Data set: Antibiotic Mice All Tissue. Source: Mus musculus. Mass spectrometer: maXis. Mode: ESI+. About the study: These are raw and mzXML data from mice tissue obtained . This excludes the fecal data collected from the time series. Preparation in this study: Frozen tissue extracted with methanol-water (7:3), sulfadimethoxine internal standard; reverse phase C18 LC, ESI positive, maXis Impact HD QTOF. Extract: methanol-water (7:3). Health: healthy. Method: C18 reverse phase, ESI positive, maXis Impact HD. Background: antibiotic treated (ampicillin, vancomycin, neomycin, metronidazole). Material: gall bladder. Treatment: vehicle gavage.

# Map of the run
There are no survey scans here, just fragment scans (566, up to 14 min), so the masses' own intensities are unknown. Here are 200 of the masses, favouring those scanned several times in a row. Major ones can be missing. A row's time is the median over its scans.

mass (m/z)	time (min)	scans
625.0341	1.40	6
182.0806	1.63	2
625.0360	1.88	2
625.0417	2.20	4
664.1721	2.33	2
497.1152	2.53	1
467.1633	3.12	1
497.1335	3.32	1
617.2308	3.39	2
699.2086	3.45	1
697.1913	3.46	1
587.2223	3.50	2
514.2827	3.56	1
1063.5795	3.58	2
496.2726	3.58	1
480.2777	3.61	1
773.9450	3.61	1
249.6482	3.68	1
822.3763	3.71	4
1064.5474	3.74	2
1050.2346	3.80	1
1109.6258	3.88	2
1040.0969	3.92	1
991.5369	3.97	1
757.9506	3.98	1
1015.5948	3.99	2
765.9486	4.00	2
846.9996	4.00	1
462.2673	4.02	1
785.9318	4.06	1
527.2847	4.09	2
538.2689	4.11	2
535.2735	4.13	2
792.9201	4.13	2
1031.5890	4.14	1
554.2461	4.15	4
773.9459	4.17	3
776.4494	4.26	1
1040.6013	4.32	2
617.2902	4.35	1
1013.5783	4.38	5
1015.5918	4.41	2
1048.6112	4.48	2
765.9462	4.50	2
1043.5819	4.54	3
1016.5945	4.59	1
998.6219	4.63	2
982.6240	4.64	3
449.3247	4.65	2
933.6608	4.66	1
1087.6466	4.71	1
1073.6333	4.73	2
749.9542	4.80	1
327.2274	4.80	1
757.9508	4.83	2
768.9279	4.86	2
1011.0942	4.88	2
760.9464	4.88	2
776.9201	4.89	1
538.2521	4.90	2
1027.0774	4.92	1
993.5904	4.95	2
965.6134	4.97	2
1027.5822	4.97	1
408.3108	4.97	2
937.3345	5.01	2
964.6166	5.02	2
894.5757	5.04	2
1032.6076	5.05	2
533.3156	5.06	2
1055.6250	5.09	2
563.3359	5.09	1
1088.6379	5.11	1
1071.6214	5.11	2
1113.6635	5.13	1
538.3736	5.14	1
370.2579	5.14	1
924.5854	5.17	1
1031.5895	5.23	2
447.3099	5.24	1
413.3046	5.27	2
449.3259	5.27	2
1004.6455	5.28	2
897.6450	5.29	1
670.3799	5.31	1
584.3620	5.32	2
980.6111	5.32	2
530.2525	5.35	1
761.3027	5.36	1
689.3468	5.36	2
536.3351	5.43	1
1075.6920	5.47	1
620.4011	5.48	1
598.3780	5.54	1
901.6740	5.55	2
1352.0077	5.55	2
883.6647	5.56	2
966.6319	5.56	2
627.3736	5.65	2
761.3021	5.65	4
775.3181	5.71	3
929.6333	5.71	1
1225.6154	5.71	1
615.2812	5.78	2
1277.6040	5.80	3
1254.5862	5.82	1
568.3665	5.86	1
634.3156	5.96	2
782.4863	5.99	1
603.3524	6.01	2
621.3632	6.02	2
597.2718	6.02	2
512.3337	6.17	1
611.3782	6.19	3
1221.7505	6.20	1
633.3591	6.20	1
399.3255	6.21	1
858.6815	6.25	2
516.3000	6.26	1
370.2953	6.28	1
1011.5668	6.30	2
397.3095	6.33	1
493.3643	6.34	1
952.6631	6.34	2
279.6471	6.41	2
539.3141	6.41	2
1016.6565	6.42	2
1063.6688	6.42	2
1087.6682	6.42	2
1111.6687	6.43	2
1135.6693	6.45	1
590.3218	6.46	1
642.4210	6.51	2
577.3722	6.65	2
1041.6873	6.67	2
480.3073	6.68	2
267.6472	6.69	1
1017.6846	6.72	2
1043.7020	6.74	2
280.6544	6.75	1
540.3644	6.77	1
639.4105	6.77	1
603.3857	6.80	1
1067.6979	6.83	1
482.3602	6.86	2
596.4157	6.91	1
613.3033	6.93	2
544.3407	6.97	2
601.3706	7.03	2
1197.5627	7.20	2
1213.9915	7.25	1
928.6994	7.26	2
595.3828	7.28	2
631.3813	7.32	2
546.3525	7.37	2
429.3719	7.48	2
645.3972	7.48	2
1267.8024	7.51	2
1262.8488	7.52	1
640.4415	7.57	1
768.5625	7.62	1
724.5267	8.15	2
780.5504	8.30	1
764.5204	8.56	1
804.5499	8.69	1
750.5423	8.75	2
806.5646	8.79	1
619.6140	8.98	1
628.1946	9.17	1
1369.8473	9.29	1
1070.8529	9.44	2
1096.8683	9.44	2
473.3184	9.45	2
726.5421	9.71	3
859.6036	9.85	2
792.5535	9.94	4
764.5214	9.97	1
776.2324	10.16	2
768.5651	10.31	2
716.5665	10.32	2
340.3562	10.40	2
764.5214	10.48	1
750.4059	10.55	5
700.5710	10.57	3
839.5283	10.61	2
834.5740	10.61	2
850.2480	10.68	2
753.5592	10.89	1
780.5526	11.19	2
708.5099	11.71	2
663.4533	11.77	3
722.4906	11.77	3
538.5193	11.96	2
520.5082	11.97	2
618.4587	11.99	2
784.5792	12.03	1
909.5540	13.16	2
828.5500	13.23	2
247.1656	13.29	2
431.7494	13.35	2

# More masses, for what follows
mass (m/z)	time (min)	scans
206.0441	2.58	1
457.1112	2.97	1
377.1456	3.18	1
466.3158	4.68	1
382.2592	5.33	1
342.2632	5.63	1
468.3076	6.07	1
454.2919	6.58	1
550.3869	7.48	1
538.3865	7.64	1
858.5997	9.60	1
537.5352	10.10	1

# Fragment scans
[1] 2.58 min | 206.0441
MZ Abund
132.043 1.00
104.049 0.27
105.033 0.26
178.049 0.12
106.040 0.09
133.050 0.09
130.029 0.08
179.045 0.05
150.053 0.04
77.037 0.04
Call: xanthurenic acid, C10H7NO4, [M+H]+, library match (level 2). SMILES O=C(O)c1cc(O)c2cccc(O)c2n1.
Fragment ions:
104.049 C7H6N+
105.033 C7H5O+
132.043 C8H6NO+ loss of C2H2O3
178.049 C9H8NO3+ loss of CO

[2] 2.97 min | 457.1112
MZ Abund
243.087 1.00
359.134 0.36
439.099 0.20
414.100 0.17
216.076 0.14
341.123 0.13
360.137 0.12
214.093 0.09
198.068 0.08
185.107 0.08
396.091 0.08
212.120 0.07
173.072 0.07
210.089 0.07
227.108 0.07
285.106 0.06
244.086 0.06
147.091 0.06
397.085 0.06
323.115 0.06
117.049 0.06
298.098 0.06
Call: [M+H]+ of C17H21N4O9P, probably flavin mononucleotide, Cc1cc2nc3c(O)nc(=O)nc-3n(CC(O)C(O)C(O)COP(=O)(O)O)c2cc1C.
Ranked candidates for C17H21N4O9P [M+H]+:
flavin mononucleotide, Cc1cc2nc3c(O)nc(=O)nc-3n(CC(O)C(O)C(O)COP(=O)(O)O)c2cc1C: 79%
Cc1cc2nc3c(=O)[nH]c(=O)nc-3n(CC(O)C(O)C(CO)OP(=O)(O)O)c2cc1C: 8%
Cc1ccc2c(nc3c(=O)[nH]c(=O)nc-3n2CC(O)C(O)C(O)COP(=O)(O)O)c1C: 4%
Cc1cc2nc3c(=O)[nH]c(=O)nc-3n(CC(O)C(OP(=O)(O)O)C(O)CO)c2cc1C: 4%
none of these: 5%
Fragment ions:
147.091 C9H11N2+
185.107 C12H13N2+
210.089 C7H17NO4P+
216.076 C11H10N3O2+
243.087 C12H11N4O2+ from *n1c2nc(=O)nc(O)c-2nc2cc(C)c(C)cc21
244.086 C16H10N3+
285.106 C12H17N2O6+
323.115 C15H20N2O4P+
359.134 C17H19N4O5+ from *CC(O)C(O)C(O)Cn1c2nc(=O)nc(O)c-2nc2cc(C)c(C)cc21
439.099 C17H20N4O8P+ loss of H2O

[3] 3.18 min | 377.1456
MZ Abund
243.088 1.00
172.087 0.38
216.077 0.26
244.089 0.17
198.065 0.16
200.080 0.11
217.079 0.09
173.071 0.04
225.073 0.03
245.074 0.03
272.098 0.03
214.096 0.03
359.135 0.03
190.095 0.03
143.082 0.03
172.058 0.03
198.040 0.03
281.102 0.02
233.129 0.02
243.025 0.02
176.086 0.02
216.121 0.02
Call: Formula C17H20N4O6, ion [M+H]+. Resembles Riboflavin (Cc1cc2nc3c(=O)[nH]c(=O)nc-3n(CC(O)C(O)C(O)CO)c2cc1C) but not peak for peak; possibly an isomer.
Fragment ions:
172.087 C10H10N3+
198.065 C11H8N3O+
200.080 C11H10N3O+
214.096 C12H12N3O+
243.088 C12H11N4O2+

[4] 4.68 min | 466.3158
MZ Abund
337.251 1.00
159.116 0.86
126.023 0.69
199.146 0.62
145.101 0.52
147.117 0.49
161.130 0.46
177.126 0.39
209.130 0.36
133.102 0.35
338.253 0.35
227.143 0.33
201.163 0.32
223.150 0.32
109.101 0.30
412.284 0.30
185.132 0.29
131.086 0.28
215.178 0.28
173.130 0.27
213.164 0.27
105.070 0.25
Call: [M+H]+ of C26H43NO6: glycohyocholic acid, CC(CCC(=O)NCC(=O)O)C1CCC2C3C(O)C(O)C4CC(O)CCC4(C)C3CCC12C, or an isomer much like it.
Ranked candidates for C26H43NO6 [M+H]+:
glycohyocholic acid, CC(CCC(=O)NCC(=O)O)C1CCC2C3C(O)C(O)C4CC(O)CCC4(C)C3CCC12C: 23%
CC(CCC(=O)NCC(=O)O)C1CCC2C3CC(O)C4CC(O)CCC4(C)C3CC(O)C12C: 10%
CC(CCC(=O)NCC(=O)O)C1CCC2C3(O)CCC4CC(O)CCC4(C)C3CC(O)C12C: 5%
CC12CCC3C(CCC4CCC(O)C(O)C43C)C1CCC2C(CO)CCC(=O)NCC(=O)O: 4%
CC(CCC(=O)NCC(=O)O)C1CCC2C3CC(O)C4(O)CC(O)CCC4(C)C3CCC12C: 4%
none of these: 54%
Fragment ions:
105.070 C8H9+
109.101 C8H13+
145.101 C11H13+
147.117 C11H15+
159.116 C12H15+
177.126 C12H17O+
185.132 C14H17+
201.163 C15H21+
213.164 C16H21+
215.178 C16H23+
227.143 C16H19O+
337.251 C24H33O+
412.284 C26H38NO3+ loss of 3 H2O

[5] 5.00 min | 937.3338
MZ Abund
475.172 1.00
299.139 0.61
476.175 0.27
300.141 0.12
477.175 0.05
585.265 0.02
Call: [M+H]+ of C45H52N4O18; a weak lead is Bilirubin diglucuronide, C=CC1=C(C)C(=Cc2[nH]c(Cc3[nH]c(C=C4NC(=O)C(C)=C4C=C)c(C)c3CCC(=O)OC3OC(C(=O)O)C(O)C(O)C3O)c(CCC(=O)OC3OC(C(=O)O)C(O)C(O)C3O)c2C)NC1=O or something close to it.
Ranked candidates for C45H52N4O18 [M+H]+:
Bilirubin diglucuronide, C=CC1=C(C)C(=Cc2[nH]c(Cc3[nH]c(C=C4NC(=O)C(C)=C4C=C)c(C)c3CCC(=O)OC3OC(C(=O)O)C(O)C(O)C3O)c(CCC(=O)OC3OC(C(=O)O)C(O)C(O)C3O)c2C)NC1=O: 30%
C=CC1=C(C)C(OC(=O)C2OC(O)C(O)C(O)C2O)=NC1=Cc1[nH]c(Cc2[nH]c(C=C3N=C(OC(=O)C4OC(O)C(O)C(O)C4O)C(C=C)=C3C)c(C)c2CCC(=O)O)c(CCC(=O)O)c1C: 4%
none of these: 66%
Fragment ions:
299.139 C17H19N2O3+

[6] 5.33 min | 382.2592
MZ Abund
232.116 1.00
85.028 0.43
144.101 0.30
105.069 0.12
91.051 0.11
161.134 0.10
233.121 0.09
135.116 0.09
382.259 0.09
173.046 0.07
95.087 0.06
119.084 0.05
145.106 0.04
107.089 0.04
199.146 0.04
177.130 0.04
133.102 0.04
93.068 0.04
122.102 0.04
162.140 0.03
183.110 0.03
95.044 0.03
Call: acylcarnitine; CAR 14:3;O; C21H35NO5; [M+H]+. Only the carbons, unsaturation and extra oxygens of the chain are known.
Fragment ions:
85.028 C4H5O2+
105.069 C8H9+
135.116 C10H15+
144.101 C7H14NO2+
232.116 C10H18NO5+
382.259 C21H36NO5+ (precursor)

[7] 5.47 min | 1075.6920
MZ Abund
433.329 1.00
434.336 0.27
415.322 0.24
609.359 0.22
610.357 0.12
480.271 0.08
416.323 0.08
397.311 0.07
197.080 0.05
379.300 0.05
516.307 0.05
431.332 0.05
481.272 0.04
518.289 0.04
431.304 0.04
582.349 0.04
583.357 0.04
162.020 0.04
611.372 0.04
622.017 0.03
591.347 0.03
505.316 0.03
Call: Likely the lipid LPC 18:1;O (C26H52NO8P, [2M+H]+). This ion alone may not settle the call.
Fragment ions:
197.080 C10H13O4+
433.329 C27H45O4+
434.336 C23H49NO4P+

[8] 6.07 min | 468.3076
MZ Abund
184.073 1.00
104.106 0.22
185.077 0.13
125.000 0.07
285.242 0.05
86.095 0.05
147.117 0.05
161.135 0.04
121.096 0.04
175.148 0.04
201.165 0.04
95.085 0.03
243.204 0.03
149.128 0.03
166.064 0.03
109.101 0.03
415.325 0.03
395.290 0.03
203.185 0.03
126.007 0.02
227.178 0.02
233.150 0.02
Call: Lipid: LPC 14:0 (C22H46NO7P, [M+H]+).
Fragment ions:
86.095 C5H12N+
104.106 C5H14NO+
147.117 C11H15+
184.073 C5H15NO4P+
285.242 C17H33O3+

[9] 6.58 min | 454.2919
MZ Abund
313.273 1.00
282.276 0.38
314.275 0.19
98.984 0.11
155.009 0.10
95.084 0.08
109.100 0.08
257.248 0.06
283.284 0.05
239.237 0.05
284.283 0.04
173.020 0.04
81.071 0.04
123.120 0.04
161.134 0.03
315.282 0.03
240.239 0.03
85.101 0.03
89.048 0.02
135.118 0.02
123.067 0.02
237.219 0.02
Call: Fragments are those of a lysophosphatidylethanolamine. Mass fits LPE 16:0, C21H44NO7P, as [M+H]+. Branching and the place of the chain on the backbone are not determined.
Fragment ions:
98.984 H4O4P+
155.009 C3H8O5P+
239.237 C16H31O+
313.273 C19H37O3+

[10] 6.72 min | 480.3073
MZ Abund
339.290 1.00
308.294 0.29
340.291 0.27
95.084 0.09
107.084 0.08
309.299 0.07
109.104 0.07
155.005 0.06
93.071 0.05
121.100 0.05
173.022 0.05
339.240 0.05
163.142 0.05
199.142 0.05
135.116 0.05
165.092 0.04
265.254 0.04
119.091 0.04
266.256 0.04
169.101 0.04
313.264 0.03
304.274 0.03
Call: [M+H]+ of LPE 18:1, C23H46NO7P (rule-based lipid annotation).
Fragment ions:
95.084 C7H11+
121.100 C9H13+
135.116 C10H15+
308.294 C20H38NO+
339.290 C21H39O3+

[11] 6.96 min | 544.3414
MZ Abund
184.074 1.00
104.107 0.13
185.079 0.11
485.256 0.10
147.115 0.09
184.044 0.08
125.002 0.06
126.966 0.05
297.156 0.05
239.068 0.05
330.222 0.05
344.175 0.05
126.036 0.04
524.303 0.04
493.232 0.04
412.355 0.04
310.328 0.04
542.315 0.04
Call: lysophosphatidylcholine; LPC 20:4; C28H50NO7P; [M+H]+.
Fragment ions:
104.107 C5H14NO+
184.074 C5H15NO4P+
239.068 C8H16O6P+

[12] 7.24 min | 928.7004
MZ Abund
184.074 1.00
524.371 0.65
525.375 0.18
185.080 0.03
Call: Likely the lipid PS 46:2 (C52H98NO10P, [M+H]+).
Fragment ions:
184.074 C5H15NO4P+
524.371 C26H55NO7P+

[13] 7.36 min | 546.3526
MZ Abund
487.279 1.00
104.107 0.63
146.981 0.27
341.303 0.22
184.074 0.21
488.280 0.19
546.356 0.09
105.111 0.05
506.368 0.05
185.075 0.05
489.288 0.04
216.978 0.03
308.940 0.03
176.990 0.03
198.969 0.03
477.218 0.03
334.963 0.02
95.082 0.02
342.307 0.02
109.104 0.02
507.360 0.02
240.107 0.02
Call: C26H54NO7P, [M+Na]+: LPC 18:0 or an isomer (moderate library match).
Fragment ions:
104.107 C5H14NO+
146.981 C2H5NaO4P+
341.303 C21H41O3+
487.279 C23H45NaO7P+ loss of C3H9N
546.356 C26H54NNaO7P+ (precursor)

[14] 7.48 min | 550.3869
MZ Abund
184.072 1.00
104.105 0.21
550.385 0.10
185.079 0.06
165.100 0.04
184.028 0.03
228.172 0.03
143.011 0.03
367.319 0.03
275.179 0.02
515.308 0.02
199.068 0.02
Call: [M+H]+ of LPC 20:1, C28H56NO7P.
Fragment ions:
184.072 C5H15NO4P+
550.385 C28H57NO7P+ (precursor)

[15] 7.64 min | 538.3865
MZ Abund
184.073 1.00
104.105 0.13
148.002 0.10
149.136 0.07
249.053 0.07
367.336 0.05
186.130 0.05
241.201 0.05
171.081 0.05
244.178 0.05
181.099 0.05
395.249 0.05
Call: LPC 19:0, C27H56NO7P, [M+H]+; lysophosphatidylcholine by its class-specific fragments.
Fragment ions:
181.099 C7H18O3P+
184.073 C5H15NO4P+

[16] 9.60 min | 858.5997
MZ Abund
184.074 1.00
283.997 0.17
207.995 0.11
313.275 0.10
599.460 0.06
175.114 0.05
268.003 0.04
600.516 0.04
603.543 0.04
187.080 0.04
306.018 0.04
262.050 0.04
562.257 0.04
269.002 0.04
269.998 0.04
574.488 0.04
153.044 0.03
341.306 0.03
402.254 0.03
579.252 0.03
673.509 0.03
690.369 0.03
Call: PC 42:8, C50H84NO8P, [M+H]+; phosphatidylcholine by its class-specific fragments. Sum composition; the individual chains are not resolved.
Fragment ions:
599.460 C31H68O8P+
603.543 C36H76O4P+

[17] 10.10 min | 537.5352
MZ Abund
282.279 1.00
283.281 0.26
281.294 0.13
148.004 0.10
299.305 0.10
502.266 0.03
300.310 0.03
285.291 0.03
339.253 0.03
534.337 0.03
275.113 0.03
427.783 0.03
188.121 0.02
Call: [M+H]+ of C34H68N2O2; a weak lead is N-[2-(hexadecanoylamino)ethyl]hexadecanamide, CCCCCCCCCCCCCCCC(=O)NCCNC(=O)CCCCCCCCCCCCCCC or something close to it. This scan alone may not settle the call.
Fragment ions:
281.294 C18H37N2+
282.279 C18H36NO+
299.305 C18H39N2O+

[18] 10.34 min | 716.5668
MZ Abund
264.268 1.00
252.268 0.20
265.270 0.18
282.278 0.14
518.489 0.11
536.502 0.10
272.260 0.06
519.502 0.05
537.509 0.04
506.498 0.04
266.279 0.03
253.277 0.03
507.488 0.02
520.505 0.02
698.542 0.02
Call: Likely the lipid HexCer 34:1;O3 (C40H77NO9, [M+H]+).
Fragment ions:
252.268 C17H34N+
264.268 C18H34N+
282.278 C18H36NO+
518.489 C34H64NO2+
536.502 C34H66NO3+

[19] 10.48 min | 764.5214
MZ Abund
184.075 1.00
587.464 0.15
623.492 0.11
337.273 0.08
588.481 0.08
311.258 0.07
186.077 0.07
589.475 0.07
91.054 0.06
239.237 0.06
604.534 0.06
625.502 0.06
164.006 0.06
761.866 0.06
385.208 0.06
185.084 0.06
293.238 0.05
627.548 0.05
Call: [M+H]+ of PE 38:6, C43H74NO8P.
Fragment ions:
91.054 C7H7+
184.075 C12H10NO+
239.237 C16H31O+
311.258 C19H35O3+
337.273 C21H37O3+
587.464 C37H63O5+

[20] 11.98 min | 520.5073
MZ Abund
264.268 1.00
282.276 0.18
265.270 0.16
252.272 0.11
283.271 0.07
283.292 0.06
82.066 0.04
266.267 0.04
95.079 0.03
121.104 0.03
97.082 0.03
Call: Level 3: Cer 18:1;O2/16:0 | C34H67NO3 | [M+H-H2O]+. Double-bond positions are not determined.
Fragment ions:
264.268 C18H34N+

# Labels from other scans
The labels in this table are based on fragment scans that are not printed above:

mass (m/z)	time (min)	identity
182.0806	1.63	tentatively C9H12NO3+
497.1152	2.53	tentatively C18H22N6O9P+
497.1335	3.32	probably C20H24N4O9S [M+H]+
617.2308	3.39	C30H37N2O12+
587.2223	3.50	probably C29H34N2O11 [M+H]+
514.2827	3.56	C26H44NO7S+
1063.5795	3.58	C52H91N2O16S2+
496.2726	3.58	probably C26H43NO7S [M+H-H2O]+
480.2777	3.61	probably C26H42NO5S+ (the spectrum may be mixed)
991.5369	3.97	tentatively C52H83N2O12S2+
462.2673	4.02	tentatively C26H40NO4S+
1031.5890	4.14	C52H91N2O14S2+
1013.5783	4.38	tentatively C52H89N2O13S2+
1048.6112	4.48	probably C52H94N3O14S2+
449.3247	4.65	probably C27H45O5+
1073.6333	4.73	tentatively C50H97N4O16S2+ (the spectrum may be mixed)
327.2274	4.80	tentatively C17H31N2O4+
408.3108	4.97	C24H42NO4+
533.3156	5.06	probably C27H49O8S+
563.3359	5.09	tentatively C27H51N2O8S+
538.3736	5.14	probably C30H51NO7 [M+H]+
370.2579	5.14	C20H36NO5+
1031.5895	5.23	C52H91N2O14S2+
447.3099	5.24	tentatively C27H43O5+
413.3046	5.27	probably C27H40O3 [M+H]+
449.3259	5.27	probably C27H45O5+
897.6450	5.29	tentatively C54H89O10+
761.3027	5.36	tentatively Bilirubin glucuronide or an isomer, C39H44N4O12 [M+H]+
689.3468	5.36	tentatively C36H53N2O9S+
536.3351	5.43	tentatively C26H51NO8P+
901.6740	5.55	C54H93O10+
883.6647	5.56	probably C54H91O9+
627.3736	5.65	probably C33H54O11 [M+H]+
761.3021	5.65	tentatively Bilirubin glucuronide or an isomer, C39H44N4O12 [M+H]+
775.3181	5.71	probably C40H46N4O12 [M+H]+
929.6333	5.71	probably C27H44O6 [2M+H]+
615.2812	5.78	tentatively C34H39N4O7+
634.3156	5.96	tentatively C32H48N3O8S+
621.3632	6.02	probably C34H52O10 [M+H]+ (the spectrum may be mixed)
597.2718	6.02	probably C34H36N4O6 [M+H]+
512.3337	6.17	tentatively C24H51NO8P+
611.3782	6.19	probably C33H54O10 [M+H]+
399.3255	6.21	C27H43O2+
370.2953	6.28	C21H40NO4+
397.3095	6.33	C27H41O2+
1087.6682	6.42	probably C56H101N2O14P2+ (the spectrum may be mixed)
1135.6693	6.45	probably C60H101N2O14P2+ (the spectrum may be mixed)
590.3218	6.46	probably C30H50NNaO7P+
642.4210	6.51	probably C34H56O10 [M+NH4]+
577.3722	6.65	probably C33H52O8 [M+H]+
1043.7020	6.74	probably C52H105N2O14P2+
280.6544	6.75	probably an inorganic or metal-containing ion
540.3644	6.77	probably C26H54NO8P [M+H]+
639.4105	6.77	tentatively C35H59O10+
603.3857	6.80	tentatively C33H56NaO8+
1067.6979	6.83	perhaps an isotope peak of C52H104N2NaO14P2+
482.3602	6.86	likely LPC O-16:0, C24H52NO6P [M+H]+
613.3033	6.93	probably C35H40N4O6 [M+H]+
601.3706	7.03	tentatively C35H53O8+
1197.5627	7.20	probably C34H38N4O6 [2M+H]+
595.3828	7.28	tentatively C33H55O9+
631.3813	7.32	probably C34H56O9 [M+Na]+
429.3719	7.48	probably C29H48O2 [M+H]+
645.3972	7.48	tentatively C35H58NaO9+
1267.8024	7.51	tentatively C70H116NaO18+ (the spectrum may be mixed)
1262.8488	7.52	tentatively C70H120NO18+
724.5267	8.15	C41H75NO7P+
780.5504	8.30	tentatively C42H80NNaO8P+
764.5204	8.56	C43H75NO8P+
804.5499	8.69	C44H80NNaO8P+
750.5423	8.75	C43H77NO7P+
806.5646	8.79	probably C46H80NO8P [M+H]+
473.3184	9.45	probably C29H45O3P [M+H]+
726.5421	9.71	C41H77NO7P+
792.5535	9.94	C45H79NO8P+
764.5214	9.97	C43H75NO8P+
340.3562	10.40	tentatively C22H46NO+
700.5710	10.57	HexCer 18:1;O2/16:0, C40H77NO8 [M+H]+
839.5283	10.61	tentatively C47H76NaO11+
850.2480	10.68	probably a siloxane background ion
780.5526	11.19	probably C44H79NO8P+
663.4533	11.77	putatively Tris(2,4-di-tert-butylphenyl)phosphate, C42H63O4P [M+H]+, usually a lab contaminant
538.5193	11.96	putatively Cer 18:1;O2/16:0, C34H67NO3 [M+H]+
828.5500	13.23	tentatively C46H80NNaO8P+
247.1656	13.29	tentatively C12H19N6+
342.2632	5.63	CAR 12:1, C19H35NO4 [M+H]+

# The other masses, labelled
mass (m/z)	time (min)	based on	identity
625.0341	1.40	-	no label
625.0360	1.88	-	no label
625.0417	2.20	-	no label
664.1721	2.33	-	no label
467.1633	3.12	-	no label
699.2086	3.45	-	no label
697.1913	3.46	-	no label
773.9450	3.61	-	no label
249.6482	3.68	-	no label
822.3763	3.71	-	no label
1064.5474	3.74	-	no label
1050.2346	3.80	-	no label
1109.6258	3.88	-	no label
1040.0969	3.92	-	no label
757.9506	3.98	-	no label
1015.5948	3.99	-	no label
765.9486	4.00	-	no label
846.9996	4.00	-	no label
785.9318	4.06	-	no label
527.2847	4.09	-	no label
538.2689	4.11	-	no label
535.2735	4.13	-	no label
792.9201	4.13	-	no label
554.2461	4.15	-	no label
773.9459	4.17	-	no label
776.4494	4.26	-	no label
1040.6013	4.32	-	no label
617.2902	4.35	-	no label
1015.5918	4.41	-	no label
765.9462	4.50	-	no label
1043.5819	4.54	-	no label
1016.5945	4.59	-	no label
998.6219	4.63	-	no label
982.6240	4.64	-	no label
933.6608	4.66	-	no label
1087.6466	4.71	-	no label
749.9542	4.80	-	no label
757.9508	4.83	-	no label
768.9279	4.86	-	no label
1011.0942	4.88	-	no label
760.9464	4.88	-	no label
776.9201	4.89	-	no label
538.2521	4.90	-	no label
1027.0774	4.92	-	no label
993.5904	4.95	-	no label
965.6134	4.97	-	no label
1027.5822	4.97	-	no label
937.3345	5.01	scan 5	tentatively Bilirubin diglucuronide or an isomer, C45H52N4O18 [M+H]+
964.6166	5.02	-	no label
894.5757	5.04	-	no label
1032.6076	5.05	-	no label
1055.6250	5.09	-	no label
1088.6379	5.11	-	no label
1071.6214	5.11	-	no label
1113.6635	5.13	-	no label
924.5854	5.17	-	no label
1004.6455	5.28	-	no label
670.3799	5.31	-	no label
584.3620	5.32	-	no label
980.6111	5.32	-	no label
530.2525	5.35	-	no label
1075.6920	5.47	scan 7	likely LPC 18:1;O, C26H52NO8P [2M+H]+
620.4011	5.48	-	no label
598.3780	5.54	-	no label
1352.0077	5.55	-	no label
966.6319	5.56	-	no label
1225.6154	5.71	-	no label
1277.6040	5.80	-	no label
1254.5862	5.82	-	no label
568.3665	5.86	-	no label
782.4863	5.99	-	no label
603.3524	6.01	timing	probably [M+H-H2O]+ of the molecule that gives 621.3632 (C34H52O10)
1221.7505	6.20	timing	probably [2M+H]+ of the molecule that gives 611.3782 (C33H54O10)
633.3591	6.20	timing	probably [M+Na]+ of the molecule that gives 611.3782 (C33H54O10)
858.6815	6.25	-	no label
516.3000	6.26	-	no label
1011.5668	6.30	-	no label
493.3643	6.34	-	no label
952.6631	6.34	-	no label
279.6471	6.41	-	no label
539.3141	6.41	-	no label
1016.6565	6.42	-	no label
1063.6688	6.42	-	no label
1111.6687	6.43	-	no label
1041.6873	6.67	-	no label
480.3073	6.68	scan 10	LPE 18:1, C23H46NO7P [M+H]+
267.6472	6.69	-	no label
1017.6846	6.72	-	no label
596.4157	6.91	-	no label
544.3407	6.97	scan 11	LPC 20:4, C28H50NO7P [M+H]+
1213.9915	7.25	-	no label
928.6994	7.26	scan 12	likely PS 46:2, C52H98NO10P [M+H]+
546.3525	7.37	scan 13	tentatively LPC 18:0 or an isomer, C26H54NO7P [M+Na]+
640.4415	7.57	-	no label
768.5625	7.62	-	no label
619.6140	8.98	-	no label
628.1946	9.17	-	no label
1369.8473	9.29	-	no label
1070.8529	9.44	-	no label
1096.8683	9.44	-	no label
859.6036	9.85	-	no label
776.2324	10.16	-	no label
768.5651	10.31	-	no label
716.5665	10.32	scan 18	likely HexCer 34:1;O3, C40H77NO9 [M+H]+
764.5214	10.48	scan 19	PE 38:6, C43H74NO8P [M+H]+
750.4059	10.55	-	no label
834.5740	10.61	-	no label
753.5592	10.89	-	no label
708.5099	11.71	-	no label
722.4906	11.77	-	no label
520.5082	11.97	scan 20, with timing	probably [M+H-H2O]+ of the molecule that gives 538.5193 (putatively Cer 18:1;O2/16:0)
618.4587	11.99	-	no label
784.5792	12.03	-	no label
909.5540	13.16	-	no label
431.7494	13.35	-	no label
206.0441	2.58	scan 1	putatively xanthurenic acid, C10H7NO4 [M+H]+
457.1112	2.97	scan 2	likely flavin mononucleotide, C17H21N4O9P [M+H]+
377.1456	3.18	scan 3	tentatively Riboflavin or an isomer, C17H20N4O6 [M+H]+
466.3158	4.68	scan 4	glycohyocholic acid or an isomer, C26H43NO6 [M+H]+
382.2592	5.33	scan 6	CAR 14:3;O, C21H35NO5 [M+H]+
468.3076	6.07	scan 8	LPC 14:0, C22H46NO7P [M+H]+
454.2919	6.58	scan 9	LPE 16:0, C21H44NO7P [M+H]+
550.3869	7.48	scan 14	LPC 20:1, C28H56NO7P [M+H]+
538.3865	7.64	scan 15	LPC 19:0, C27H56NO7P [M+H]+
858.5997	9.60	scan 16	PC 42:8, C50H84NO8P [M+H]+
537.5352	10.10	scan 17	tentatively N-[2-(hexadecanoylamino)ethyl]hexadecanamide or an isomer, C34H68N2O2 [M+H]+, usually a lab contaminant

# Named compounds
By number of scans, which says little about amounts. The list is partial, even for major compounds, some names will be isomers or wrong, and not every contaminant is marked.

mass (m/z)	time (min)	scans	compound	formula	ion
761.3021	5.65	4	tentatively Bilirubin glucuronide or an isomer	C39H44N4O12	[M+H]+
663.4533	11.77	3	putatively Tris(2,4-di-tert-butylphenyl)phosphate, usually a lab contaminant	C42H63O4P	[M+H]+
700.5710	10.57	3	HexCer 18:1;O2/16:0	C40H77NO8	[M+H]+
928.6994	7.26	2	likely PS 46:2	C52H98NO10P	[M+H]+
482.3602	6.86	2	likely LPC O-16:0	C24H52NO6P	[M+H]+
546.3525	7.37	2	tentatively LPC 18:0 or an isomer	C26H54NO7P	[M+Na]+
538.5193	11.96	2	putatively Cer 18:1;O2/16:0	C34H67NO3	[M+H]+
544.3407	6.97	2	LPC 20:4	C28H50NO7P	[M+H]+
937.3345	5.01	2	tentatively Bilirubin diglucuronide or an isomer	C45H52N4O18	[M+H]+
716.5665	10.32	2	likely HexCer 34:1;O3	C40H77NO9	[M+H]+
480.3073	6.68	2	LPE 18:1	C23H46NO7P	[M+H]+
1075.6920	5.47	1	likely LPC 18:1;O	C26H52NO8P	[2M+H]+
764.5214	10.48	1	PE 38:6	C43H74NO8P	[M+H]+
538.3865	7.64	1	LPC 19:0	C27H56NO7P	[M+H]+
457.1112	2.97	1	likely flavin mononucleotide	C17H21N4O9P	[M+H]+
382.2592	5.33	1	CAR 14:3;O	C21H35NO5	[M+H]+
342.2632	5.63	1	CAR 12:1	C19H35NO4	[M+H]+
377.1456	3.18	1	tentatively Riboflavin or an isomer	C17H20N4O6	[M+H]+
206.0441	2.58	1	putatively xanthurenic acid	C10H7NO4	[M+H]+
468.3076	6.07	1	LPC 14:0	C22H46NO7P	[M+H]+
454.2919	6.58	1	LPE 16:0	C21H44NO7P	[M+H]+
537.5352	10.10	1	tentatively N-[2-(hexadecanoylamino)ethyl]hexadecanamide or an isomer, usually a lab contaminant	C34H68N2O2	[M+H]+
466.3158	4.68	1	glycohyocholic acid or an isomer	C26H43NO6	[M+H]+
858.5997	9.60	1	PC 42:8	C50H84NO8P	[M+H]+
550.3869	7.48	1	LPC 20:1	C28H56NO7P	[M+H]+